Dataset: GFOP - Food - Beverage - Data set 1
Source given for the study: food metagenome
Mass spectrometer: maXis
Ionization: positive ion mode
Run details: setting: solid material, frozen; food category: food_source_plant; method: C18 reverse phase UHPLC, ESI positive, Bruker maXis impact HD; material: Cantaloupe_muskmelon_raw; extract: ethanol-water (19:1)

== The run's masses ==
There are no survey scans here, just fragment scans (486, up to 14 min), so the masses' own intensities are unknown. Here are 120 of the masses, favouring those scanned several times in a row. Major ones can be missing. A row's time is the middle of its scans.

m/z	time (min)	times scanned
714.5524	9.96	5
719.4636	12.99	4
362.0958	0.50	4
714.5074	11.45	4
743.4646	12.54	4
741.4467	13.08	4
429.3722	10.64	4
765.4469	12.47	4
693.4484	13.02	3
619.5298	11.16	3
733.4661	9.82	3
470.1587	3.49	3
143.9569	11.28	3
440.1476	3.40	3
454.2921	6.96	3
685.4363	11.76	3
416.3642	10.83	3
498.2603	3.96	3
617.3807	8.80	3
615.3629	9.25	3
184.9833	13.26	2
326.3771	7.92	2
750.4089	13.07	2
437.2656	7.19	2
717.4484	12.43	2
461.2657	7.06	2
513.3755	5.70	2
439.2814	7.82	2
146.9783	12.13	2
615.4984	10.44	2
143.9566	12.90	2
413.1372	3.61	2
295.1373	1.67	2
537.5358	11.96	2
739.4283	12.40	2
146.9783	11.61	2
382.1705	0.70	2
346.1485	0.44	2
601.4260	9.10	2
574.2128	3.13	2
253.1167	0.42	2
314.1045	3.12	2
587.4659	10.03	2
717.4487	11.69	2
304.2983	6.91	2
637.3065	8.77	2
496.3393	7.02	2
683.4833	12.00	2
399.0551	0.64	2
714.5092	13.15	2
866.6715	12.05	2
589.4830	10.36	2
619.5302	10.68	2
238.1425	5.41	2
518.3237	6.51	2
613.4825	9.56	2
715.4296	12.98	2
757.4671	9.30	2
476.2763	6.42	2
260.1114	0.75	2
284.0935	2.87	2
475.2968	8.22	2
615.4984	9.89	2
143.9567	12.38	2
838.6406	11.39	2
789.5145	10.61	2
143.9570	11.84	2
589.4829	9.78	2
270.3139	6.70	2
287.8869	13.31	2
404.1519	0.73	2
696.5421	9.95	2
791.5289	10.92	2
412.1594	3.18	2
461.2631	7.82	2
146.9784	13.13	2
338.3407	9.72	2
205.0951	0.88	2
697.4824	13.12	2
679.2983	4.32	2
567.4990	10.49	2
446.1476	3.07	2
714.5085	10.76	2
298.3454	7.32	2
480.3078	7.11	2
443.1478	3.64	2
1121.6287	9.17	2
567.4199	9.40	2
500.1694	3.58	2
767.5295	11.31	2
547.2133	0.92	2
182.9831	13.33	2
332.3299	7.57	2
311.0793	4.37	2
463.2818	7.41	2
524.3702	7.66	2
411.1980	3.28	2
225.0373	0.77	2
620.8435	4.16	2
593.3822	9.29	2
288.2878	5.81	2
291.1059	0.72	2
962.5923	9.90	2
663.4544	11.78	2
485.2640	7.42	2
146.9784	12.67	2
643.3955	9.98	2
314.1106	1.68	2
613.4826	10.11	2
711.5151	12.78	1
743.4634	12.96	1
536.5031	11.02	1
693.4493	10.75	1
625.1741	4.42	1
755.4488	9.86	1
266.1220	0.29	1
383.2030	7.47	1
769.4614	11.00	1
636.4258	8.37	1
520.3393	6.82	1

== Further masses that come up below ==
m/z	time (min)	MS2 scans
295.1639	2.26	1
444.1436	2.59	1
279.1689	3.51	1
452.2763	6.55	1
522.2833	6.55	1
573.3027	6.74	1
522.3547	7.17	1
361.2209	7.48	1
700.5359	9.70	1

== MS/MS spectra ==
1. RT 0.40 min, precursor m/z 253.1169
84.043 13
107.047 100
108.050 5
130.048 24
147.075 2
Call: Tentatively NC(CCC(=O)NCc1ccccc1O)C(=O)O or a related isomer (C12H16N2O4, [M+H]+). Estimated probability 0.51. Class: Carboxylic acids and derivatives.
Annotated peaks: m/z 84.043 C4H6NO+ | m/z 107.047 C7H7O+ | m/z 130.048 C5H8NO3+

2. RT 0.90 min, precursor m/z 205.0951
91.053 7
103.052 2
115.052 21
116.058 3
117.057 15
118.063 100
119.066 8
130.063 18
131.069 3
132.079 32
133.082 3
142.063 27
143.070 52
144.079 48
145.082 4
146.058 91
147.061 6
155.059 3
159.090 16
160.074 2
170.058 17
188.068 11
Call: Putatively Tryptophan (C11H12N2O2, [M+H]+): NC(Cc1c[nH]c2ccccc12)C(=O)O.
Annotated peaks: m/z 91.053 C7H7+ | m/z 115.052 C9H7+ (C2H6N2O2 lost) | m/z 118.063 C8H8N+ (C3H5NO2 lost) | m/z 130.063 C9H8N+ indolylmethyl (quinolinium) | m/z 132.079 C9H10N+ (C2H3NO2 lost) | m/z 142.063 C10H8N+ (CH5NO2 lost) | m/z 144.079 C10H10N+ (CH3NO2 lost) | m/z 146.058 C9H8NO+ (C2H5NO lost) | m/z 159.090 C10H11N2+ tryptophan immonium | m/z 170.058 C11H8NO+ (H2O + NH3 lost) | m/z 188.068 C11H10NO2+ (NH3 lost)

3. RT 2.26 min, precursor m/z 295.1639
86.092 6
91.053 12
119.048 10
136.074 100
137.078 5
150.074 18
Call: H-Tyr-Leu-OH, CC(C)CC(NC(=O)C(N)Cc1ccc(O)cc1)C(=O)O or a close isomer (C15H22N2O4, [M+H]+). Estimated probability 0.94. Class: Carboxylic acids and derivatives.
Annotated peaks: m/z 91.053 C7H7+ | m/z 119.048 C8H7O+ | m/z 136.074 C8H10NO+ | m/z 150.074 C5H12NO4+
Structure candidates for C15H22N2O4 [M+H]+, most likely first: 0.40 H-Tyr-Leu-OH, CC(C)CC(NC(=O)C(N)Cc1ccc(O)cc1)C(=O)O | 0.09 H-Tyr-Ile-OH, CCC(C)C(NC(=O)C(N)Cc1ccc(O)cc1)C(=O)O | 0.51 something else

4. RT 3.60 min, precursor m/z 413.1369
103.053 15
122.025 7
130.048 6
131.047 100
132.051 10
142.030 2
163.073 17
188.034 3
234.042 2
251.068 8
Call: [M+H]+ of C18H24N2O7S; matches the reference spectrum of COc1cc(C=CCNC(CCC(=O)NC(CS)C(=O)O)C(=O)O)ccc1O.
Annotated peaks: m/z 103.053 C8H7+ | m/z 122.025 C3H8NO2S+ | m/z 130.048 C5H8NO3+ | m/z 131.047 C9H7O+ | m/z 142.030 C6H8NOS+ | m/z 163.073 C10H11O2+ | m/z 234.042 C8H12NO5S+

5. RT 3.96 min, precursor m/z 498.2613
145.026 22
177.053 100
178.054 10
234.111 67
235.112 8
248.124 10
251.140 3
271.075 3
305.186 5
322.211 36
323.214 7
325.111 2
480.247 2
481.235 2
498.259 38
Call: Putatively Di-feruloyl-spermidine (C27H35N3O6, [M+H]+): COc1cc(C=CC(=O)NCCCCNCCCNC(=O)C=Cc2ccc(O)c(OC)c2)ccc1O.
Annotated peaks: m/z 177.053 C10H9O3+ feruloyl acylium | m/z 234.111 C13H16NO3+ | m/z 305.186 C22H25O+ | m/z 498.259 C27H36N3O6+ precursor

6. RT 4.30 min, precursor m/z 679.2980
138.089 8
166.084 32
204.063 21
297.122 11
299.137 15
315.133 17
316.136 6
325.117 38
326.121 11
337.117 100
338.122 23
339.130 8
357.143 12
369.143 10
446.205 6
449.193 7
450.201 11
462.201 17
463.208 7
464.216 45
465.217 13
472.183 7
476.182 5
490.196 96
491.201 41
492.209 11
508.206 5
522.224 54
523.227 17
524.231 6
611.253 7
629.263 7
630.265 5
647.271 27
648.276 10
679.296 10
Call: [M+H]+ of C35H42N4O10; best candidate, uncertain: Hv-NCC-1, COC(=O)C1C(=O)c2c([nH]c(Cc3[nH]c(C=O)c(C)c3CCO)c2C)C1c1[nH]c(CC2NC(=O)C(C(O)CO)=C2C)c(C)c1CCC(=O)O. Estimated probability 0.69. Class: Tetrapyrroles and derivatives.
Annotated peaks: m/z 138.089 C8H12NO+ | m/z 166.084 C9H12NO2+ | m/z 204.063 C11H10NO3+ | m/z 299.137 C17H19N2O3+ | m/z 315.133 C22H19O2+ | m/z 339.130 C19H19N2O4+ | m/z 446.205 C26H28N3O4+ | m/z 449.193 C27H29O6+ | m/z 463.208 C28H31O6+ | m/z 611.253 C32H39N2O10+ (C3H4N2 lost) | m/z 679.296 C35H43N4O10+ precursor
Structure candidates for C35H42N4O10 [M+H]+, most likely first: 0.69 Hv-NCC-1, COC(=O)C1C(=O)c2c([nH]c(Cc3[nH]c(C=O)c(C)c3CCO)c2C)C1c1[nH]c(CC2NC(=O)C(C(O)CO)=C2C)c(C)c1CCC(=O)O | 0.31 something else

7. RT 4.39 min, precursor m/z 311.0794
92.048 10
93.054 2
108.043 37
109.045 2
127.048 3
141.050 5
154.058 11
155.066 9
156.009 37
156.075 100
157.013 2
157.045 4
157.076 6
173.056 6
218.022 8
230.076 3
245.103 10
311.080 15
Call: Likely Sulfadimethoxine, COc1cc(NS(=O)(=O)c2ccc(N)cc2)nc(OC)n1 (C12H14N4O4S, [M+H]+). Estimated probability 0.79. Class: Benzene and substituted derivatives.
Annotated peaks: m/z 92.048 C6H6N+ | m/z 108.043 C6H6NO+ | m/z 154.058 C6H8N3O2+ | m/z 156.009 C6H6NO2S+ | m/z 156.075 C6H10N3O2+ | m/z 218.022 C6H8N3O4S+ (C6H7N lost) | m/z 311.080 C12H15N4O4S+ precursor
Structure candidates for C12H14N4O4S [M+H]+, most likely first: 0.79 Sulfadimethoxine, COc1cc(NS(=O)(=O)c2ccc(N)cc2)nc(OC)n1 | 0.09 sulphamoprine, COc1cc(OC)nc(NS(=O)(=O)c2ccc(N)cc2)n1 | 0.05 Sulfadoxine, COc1ncnc(NS(=O)(=O)c2ccc(N)cc2)c1OC | 0.07 something else

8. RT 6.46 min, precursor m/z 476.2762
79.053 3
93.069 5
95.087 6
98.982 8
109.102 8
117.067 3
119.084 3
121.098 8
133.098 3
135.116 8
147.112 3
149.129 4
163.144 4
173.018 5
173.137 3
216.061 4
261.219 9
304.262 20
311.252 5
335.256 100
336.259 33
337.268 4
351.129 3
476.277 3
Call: lysophosphatidylethanolamine; LPE 18:3; C23H42NO7P; [M+H]+.
Annotated peaks: m/z 93.069 C7H9+ | m/z 98.982 H4O4P+ | m/z 135.116 C10H15+ | m/z 173.018 C3H10O6P+ | m/z 261.219 C18H29O+ | m/z 304.262 C20H34NO+ | m/z 311.252 C19H35O3+ | m/z 335.256 C21H35O3+ | m/z 476.277 C23H43NO7P+ precursor

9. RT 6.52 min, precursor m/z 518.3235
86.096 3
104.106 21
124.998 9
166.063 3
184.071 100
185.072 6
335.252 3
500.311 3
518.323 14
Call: Fragments are those of a lysophosphatidylcholine. Mass fits LPC 18:3, C26H48NO7P, as [M+H]+.
Annotated peaks: m/z 104.106 C5H14NO+ | m/z 124.998 C2H6O4P+ | m/z 184.071 C5H15NO4P+ | m/z 518.323 C26H49NO7P+ precursor

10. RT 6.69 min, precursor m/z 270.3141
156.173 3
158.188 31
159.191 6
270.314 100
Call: Likely Dimethyldioctylammonium, CCCCCCCC[N+](C)(C)CCCCCCCC (C18H40N, [M]+). Estimated probability 0.83.
Annotated peaks: m/z 156.173 C10H22N+ | m/z 158.188 C10H24N+ | m/z 270.314 C18H40N+ precursor
Structure candidates for C18H40N [M]+, most likely first: 0.83 Dimethyldioctylammonium, CCCCCCCC[N+](C)(C)CCCCCCCC | 0.17 something else

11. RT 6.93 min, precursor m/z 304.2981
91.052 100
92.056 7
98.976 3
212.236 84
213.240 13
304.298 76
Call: Benzododecinium, CCCCCCCCCCCC[N+](C)(C)Cc1ccccc1 or a close isomer (C21H38N, [M]+). Estimated probability 0.96. Class: Benzene and substituted derivatives.
Annotated peaks: m/z 91.052 C7H7+ | m/z 212.236 C14H30N+ (C7H8 lost) | m/z 304.298 C21H38N+ precursor

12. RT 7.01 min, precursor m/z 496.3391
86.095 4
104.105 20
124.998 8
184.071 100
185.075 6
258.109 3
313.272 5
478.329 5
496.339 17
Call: Level 3: LPC 16:0 | C24H50NO7P | [M+H]+.
Annotated peaks: m/z 104.105 C5H14NO+ | m/z 124.998 C2H6O4P+ | m/z 184.071 C5H15NO4P+ | m/z 313.272 C19H37O3+ | m/z 496.339 C24H51NO7P+ precursor

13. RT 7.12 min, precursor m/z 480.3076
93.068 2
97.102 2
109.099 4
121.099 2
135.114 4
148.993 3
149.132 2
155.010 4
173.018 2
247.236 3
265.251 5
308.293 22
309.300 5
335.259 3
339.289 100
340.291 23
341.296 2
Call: LPE 18:1, C23H46NO7P, [M+H]+; lysophosphatidylethanolamine by its class-specific fragments.
Annotated peaks: m/z 265.251 C18H33O+ | m/z 308.293 C20H38NO+ | m/z 339.289 C21H39O3+

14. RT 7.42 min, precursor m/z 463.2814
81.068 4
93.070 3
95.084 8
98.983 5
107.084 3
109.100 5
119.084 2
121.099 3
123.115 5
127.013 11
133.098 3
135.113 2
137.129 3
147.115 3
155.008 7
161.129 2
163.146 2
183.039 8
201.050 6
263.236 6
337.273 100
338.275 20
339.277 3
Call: Tentatively CCCCCC=CCC=CCCCCCCCC(=O)OCC(O)COP(=O)(O)OCC or a related isomer (C23H43O7P, [M+H]+). Estimated probability 0.53. Class: Glycerophospholipids.
Annotated peaks: m/z 81.068 C6H9+ | m/z 95.084 C7H11+ | m/z 98.983 H4O4P+ | m/z 109.100 C8H13+ | m/z 123.115 C9H15+ | m/z 127.013 C2H8O4P+ | m/z 155.008 C3H8O5P+ | m/z 183.039 C5H12O5P+ | m/z 201.050 C5H14O6P+ | m/z 263.236 C18H31O+ | m/z 337.273 C21H37O3+
Structure candidates for C23H43O7P [M+H]+, most likely first: 0.41 CCCCCC=CCC=CCCCCCCCC(=O)OCC(O)COP(=O)(O)OCC | 0.05 CCCCCC=CCC=CCCCCCCCC(=O)OC(CO)COP(=O)(O)OCC (in silico) | 0.54 something else

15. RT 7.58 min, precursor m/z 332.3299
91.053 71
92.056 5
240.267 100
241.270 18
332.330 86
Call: Benzyl-dimethyl-tetradecylammonium, CCCCCCCCCCCCCC[N+](C)(C)Cc1ccccc1 or a close isomer (C23H42N, [M]+). Estimated probability 0.97. Class: Benzene and substituted derivatives.
Annotated peaks: m/z 91.053 C7H7+ | m/z 240.267 C16H34N+ (C7H8 lost) | m/z 332.330 C23H42N+ precursor

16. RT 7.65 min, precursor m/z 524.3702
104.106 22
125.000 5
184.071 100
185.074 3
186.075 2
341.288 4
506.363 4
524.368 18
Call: lysophosphatidylcholine; LPC 18:0; C26H54NO7P; [M+H]+.
Annotated peaks: m/z 104.106 C5H14NO+ | m/z 125.000 C2H6O4P+ | m/z 184.071 C5H15NO4P+ | m/z 524.368 C26H55NO7P+ precursor

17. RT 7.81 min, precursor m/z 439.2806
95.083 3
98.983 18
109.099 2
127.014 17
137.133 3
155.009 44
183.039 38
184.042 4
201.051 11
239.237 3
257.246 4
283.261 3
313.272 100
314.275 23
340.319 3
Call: Tentatively CCCCCCCCCCCCCCCC(=O)OCC(O)COP(=O)(O)OCC or a related isomer (C21H43O7P, [M+H]+). Estimated probability 0.69. Class: Glycerophospholipids.
Annotated peaks: m/z 98.983 H4O4P+ | m/z 127.014 C2H8O4P+ | m/z 155.009 C3H8O5P+ | m/z 183.039 C5H12O5P+ | m/z 201.051 C5H14O6P+ | m/z 257.246 C16H33O2+ | m/z 313.272 C19H37O3+

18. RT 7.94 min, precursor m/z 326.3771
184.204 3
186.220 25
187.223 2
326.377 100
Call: Didecyl-dimethylammonium, CCCCCCCCCC[N+](C)(C)CCCCCCCCCC or a close isomer (C22H48N, [M]+). Estimated probability 0.96. Class: Organonitrogen compounds.
Annotated peaks: m/z 184.204 C12H26N+ | m/z 186.220 C12H28N+ | m/z 326.377 C22H48N+ precursor

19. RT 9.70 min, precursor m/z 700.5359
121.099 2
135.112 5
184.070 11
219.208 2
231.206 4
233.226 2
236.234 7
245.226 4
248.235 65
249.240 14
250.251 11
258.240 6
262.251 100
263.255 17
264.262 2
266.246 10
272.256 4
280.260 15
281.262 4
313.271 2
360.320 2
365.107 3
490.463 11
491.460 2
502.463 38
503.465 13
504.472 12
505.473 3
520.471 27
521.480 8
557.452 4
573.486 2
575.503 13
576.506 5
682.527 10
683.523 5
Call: Lipid HexCer 33:2;O3 (C39H73NO9, [M+H]+); chains and positions are not fixed. Estimated probability 0.95.
Annotated peaks: m/z 236.234 C16H30N+ | m/z 248.235 C17H30N+ | m/z 250.251 C17H32N+ | m/z 258.240 C15H32NO2+ | m/z 262.251 C18H32N+ | m/z 266.246 C17H32NO+ | m/z 280.260 C18H34NO+ | m/z 504.472 C33H62NO2+

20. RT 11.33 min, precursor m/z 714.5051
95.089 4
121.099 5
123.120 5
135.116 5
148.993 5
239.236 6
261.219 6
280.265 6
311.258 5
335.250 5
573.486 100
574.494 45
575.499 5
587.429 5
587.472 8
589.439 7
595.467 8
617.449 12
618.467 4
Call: phosphatidylethanolamine; PE 34:3; C39H72NO8P; [M+H]+.
Annotated peaks: m/z 121.099 C9H13+ | m/z 135.116 C10H15+ | m/z 239.236 C16H31O+ | m/z 261.219 C18H29O+ | m/z 573.486 C37H65O4+ | m/z 587.472 C34H68O5P+ | m/z 617.449 C34H66O7P+ (C5H7NO lost)

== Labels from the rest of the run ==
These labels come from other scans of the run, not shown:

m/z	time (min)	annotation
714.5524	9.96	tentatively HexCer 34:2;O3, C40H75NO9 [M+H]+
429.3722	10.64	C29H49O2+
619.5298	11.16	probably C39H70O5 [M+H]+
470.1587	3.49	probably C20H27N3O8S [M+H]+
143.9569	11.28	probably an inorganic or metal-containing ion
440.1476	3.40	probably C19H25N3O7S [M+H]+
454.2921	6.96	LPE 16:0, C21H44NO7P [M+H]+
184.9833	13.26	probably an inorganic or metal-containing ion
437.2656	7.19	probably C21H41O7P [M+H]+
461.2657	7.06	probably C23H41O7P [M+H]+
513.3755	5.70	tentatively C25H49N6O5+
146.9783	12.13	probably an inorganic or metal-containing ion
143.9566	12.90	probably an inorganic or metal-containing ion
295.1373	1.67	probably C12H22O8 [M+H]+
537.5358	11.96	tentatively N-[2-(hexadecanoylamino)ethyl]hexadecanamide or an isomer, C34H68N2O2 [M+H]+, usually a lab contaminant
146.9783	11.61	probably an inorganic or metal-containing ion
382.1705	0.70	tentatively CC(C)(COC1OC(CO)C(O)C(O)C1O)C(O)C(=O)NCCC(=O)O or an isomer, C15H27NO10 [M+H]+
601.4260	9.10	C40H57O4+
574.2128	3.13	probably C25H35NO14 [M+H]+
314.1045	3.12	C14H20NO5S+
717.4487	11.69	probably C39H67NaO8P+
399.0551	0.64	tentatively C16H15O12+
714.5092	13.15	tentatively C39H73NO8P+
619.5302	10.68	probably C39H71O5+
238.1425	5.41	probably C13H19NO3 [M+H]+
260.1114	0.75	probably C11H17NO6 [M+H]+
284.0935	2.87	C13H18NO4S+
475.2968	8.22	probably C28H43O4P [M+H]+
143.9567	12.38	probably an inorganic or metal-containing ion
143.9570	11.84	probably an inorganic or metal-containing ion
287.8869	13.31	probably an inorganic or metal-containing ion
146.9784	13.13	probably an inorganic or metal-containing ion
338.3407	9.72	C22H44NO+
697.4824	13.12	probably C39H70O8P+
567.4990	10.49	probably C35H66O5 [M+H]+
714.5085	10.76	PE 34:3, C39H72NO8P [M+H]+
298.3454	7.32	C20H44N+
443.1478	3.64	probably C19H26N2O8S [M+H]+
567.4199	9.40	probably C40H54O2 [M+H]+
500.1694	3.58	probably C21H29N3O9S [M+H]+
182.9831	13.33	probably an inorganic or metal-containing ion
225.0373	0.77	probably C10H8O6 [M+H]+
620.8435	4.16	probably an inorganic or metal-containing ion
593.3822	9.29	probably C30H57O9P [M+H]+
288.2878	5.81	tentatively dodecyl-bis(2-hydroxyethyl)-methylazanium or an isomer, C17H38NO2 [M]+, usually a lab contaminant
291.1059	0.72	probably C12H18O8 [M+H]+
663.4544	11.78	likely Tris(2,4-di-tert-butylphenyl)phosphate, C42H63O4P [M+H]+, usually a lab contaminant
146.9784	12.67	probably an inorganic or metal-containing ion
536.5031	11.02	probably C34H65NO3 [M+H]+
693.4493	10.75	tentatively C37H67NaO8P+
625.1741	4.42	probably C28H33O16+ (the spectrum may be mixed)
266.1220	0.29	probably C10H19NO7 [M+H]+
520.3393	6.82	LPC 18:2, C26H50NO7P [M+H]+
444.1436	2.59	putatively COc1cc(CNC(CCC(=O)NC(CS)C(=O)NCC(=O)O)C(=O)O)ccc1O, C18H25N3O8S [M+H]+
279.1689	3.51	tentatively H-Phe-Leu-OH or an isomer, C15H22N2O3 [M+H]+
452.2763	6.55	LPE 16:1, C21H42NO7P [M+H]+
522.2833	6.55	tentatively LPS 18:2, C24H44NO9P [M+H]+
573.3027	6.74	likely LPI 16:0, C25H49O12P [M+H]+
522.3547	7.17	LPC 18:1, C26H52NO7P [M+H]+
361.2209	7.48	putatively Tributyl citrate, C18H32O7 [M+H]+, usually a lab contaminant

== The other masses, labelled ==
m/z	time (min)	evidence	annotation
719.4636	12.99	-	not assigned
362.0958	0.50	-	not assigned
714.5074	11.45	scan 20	PE 34:3, C39H72NO8P [M+H]+
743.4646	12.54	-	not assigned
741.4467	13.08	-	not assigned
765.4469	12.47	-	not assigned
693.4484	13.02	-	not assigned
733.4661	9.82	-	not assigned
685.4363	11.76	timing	probably [M+Na]+ of the molecule that gives 663.4544 (likely Tris(2,4-di-tert-butylphenyl)phosphate), usually a lab contaminant
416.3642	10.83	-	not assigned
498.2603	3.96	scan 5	putatively Di-feruloyl-spermidine, C27H35N3O6 [M+H]+
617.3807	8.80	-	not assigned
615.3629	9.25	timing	probably [M+Na]+ of the molecule that gives 593.3822 (C30H57O9P)
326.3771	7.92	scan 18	Didecyl-dimethylammonium or an isomer, C22H48N [M]+, usually a lab contaminant
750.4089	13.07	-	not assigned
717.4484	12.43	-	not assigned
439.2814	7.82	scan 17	tentatively CCCCCCCCCCCCCCCC(=O)OCC(O)COP(=O)(O)OCC or an isomer, C21H43O7P [M+H]+
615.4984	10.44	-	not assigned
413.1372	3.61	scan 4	putatively COc1cc(C=CCNC(CCC(=O)NC(CS)C(=O)O)C(=O)O)ccc1O, C18H24N2O7S [M+H]+
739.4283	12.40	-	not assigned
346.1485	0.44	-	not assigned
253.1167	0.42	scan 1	tentatively NC(CCC(=O)NCc1ccccc1O)C(=O)O or an isomer, C12H16N2O4 [M+H]+
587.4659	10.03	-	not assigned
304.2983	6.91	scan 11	Benzododecinium or an isomer, C21H38N [M]+, usually a lab contaminant
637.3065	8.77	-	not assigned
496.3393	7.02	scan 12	LPC 16:0, C24H50NO7P [M+H]+
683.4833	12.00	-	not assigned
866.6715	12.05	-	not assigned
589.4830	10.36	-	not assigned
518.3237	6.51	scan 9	LPC 18:3, C26H48NO7P [M+H]+
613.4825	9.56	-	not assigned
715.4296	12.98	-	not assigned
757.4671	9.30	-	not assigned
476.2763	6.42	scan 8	LPE 18:3, C23H42NO7P [M+H]+
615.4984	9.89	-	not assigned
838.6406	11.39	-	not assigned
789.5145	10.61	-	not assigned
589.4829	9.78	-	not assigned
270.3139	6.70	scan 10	likely Dimethyldioctylammonium, C18H40N [M]+, usually a lab contaminant
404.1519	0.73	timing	probably [M+Na]+ of the molecule that gives 382.1705 (C15H27NO10)
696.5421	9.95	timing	probably [M+H-H2O]+ of the molecule that gives 714.5524 (tentatively HexCer 34:2;O3)
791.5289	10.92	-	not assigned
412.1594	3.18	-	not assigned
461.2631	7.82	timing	probably [M+Na]+ of the molecule that gives 439.2814 (tentatively CCCCCCCCCCCCCCCC(=O)OCC(O)COP(=O)(O)OCC or an isomer)
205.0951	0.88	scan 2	putatively Tryptophan, C11H12N2O2 [M+H]+
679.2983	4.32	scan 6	tentatively Hv-NCC-1, C35H42N4O10 [M+H]+
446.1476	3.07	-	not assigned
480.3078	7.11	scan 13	LPE 18:1, C23H46NO7P [M+H]+
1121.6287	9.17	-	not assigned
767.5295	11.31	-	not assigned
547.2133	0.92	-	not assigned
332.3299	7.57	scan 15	Benzyl-dimethyl-tetradecylammonium or an isomer, C23H42N [M]+, usually a lab contaminant
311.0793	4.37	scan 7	likely Sulfadimethoxine, C12H14N4O4S [M+H]+, often an added standard
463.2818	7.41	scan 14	tentatively CCCCCC=CCC=CCCCCCCCC(=O)OCC(O)COP(=O)(O)OCC or an isomer, C23H43O7P [M+H]+
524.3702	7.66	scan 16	LPC 18:0, C26H54NO7P [M+H]+
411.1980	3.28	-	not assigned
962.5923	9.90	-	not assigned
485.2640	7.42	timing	probably [M+Na]+ of the molecule that gives 463.2818 (tentatively CCCCCC=CCC=CCCCCCCCC(=O)OCC(O)COP(=O)(O)OCC or an isomer)
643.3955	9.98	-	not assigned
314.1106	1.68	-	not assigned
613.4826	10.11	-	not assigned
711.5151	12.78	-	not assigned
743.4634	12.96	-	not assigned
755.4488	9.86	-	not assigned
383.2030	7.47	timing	probably [M+Na]+ of the molecule that gives 361.2209 (putatively Tributyl citrate), usually a lab contaminant
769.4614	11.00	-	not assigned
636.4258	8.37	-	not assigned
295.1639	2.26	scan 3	H-Tyr-Leu-OH or an isomer, C15H22N2O4 [M+H]+
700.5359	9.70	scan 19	HexCer 33:2;O3, C39H73NO9 [M+H]+

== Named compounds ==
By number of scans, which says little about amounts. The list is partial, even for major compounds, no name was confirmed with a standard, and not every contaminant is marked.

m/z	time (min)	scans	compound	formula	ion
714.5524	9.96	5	tentatively HexCer 34:2;O3	C40H75NO9	[M+H]+
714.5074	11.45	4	PE 34:3	C39H72NO8P	[M+H]+
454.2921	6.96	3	LPE 16:0	C21H44NO7P	[M+H]+
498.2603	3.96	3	putatively Di-feruloyl-spermidine	C27H35N3O6	[M+H]+
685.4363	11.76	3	likely Tris(2,4-di-tert-butylphenyl)phosphate, usually a lab contaminant	C42H63O4P	probably [M+Na]+
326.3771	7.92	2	Didecyl-dimethylammonium or an isomer, usually a lab contaminant	C22H48N	[M]+
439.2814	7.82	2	tentatively CCCCCCCCCCCCCCCC(=O)OCC(O)COP(=O)(O)OCC or an isomer	C21H43O7P	[M+H]+
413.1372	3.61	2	putatively COc1cc(C=CCNC(CCC(=O)NC(CS)C(=O)O)C(=O)O)ccc1O	C18H24N2O7S	[M+H]+
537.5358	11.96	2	tentatively N-[2-(hexadecanoylamino)ethyl]hexadecanamide or an isomer, usually a lab contaminant	C34H68N2O2	[M+H]+
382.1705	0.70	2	tentatively CC(C)(COC1OC(CO)C(O)C(O)C1O)C(O)C(=O)NCCC(=O)O or an isomer	C15H27NO10	[M+H]+
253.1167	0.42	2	tentatively NC(CCC(=O)NCc1ccccc1O)C(=O)O or an isomer	C12H16N2O4	[M+H]+
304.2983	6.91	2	Benzododecinium or an isomer, usually a lab contaminant	C21H38N	[M]+
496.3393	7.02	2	LPC 16:0	C24H50NO7P	[M+H]+
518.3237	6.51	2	LPC 18:3	C26H48NO7P	[M+H]+
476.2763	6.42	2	LPE 18:3	C23H42NO7P	[M+H]+
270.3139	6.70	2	likely Dimethyldioctylammonium, usually a lab contaminant	C18H40N	[M]+
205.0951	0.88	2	putatively Tryptophan	C11H12N2O2	[M+H]+
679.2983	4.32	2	tentatively Hv-NCC-1	C35H42N4O10	[M+H]+
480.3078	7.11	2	LPE 18:1	C23H46NO7P	[M+H]+
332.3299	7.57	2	Benzyl-dimethyl-tetradecylammonium or an isomer, usually a lab contaminant	C23H42N	[M]+
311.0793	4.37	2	likely Sulfadimethoxine, often an added standard	C12H14N4O4S	[M+H]+
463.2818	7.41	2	tentatively CCCCCC=CCC=CCCCCCCCC(=O)OCC(O)COP(=O)(O)OCC or an isomer	C23H43O7P	[M+H]+
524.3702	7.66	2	LPC 18:0	C26H54NO7P	[M+H]+
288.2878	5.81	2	tentatively dodecyl-bis(2-hydroxyethyl)-methylazanium or an isomer, usually a lab contaminant	C17H38NO2	[M]+
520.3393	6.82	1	LPC 18:2	C26H50NO7P	[M+H]+
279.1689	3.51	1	tentatively H-Phe-Leu-OH or an isomer	C15H22N2O3	[M+H]+
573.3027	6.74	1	likely LPI 16:0	C25H49O12P	[M+H]+
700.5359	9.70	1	HexCer 33:2;O3	C39H73NO9	[M+H]+
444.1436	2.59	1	putatively COc1cc(CNC(CCC(=O)NC(CS)C(=O)NCC(=O)O)C(=O)O)ccc1O	C18H25N3O8S	[M+H]+
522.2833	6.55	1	tentatively LPS 18:2	C24H44NO9P	[M+H]+
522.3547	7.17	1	LPC 18:1	C26H52NO7P	[M+H]+
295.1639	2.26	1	H-Tyr-Leu-OH or an isomer	C15H22N2O4	[M+H]+
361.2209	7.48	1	putatively Tributyl citrate, usually a lab contaminant	C18H32O7	[M+H]+
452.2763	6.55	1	LPE 16:1	C21H42NO7P	[M+H]+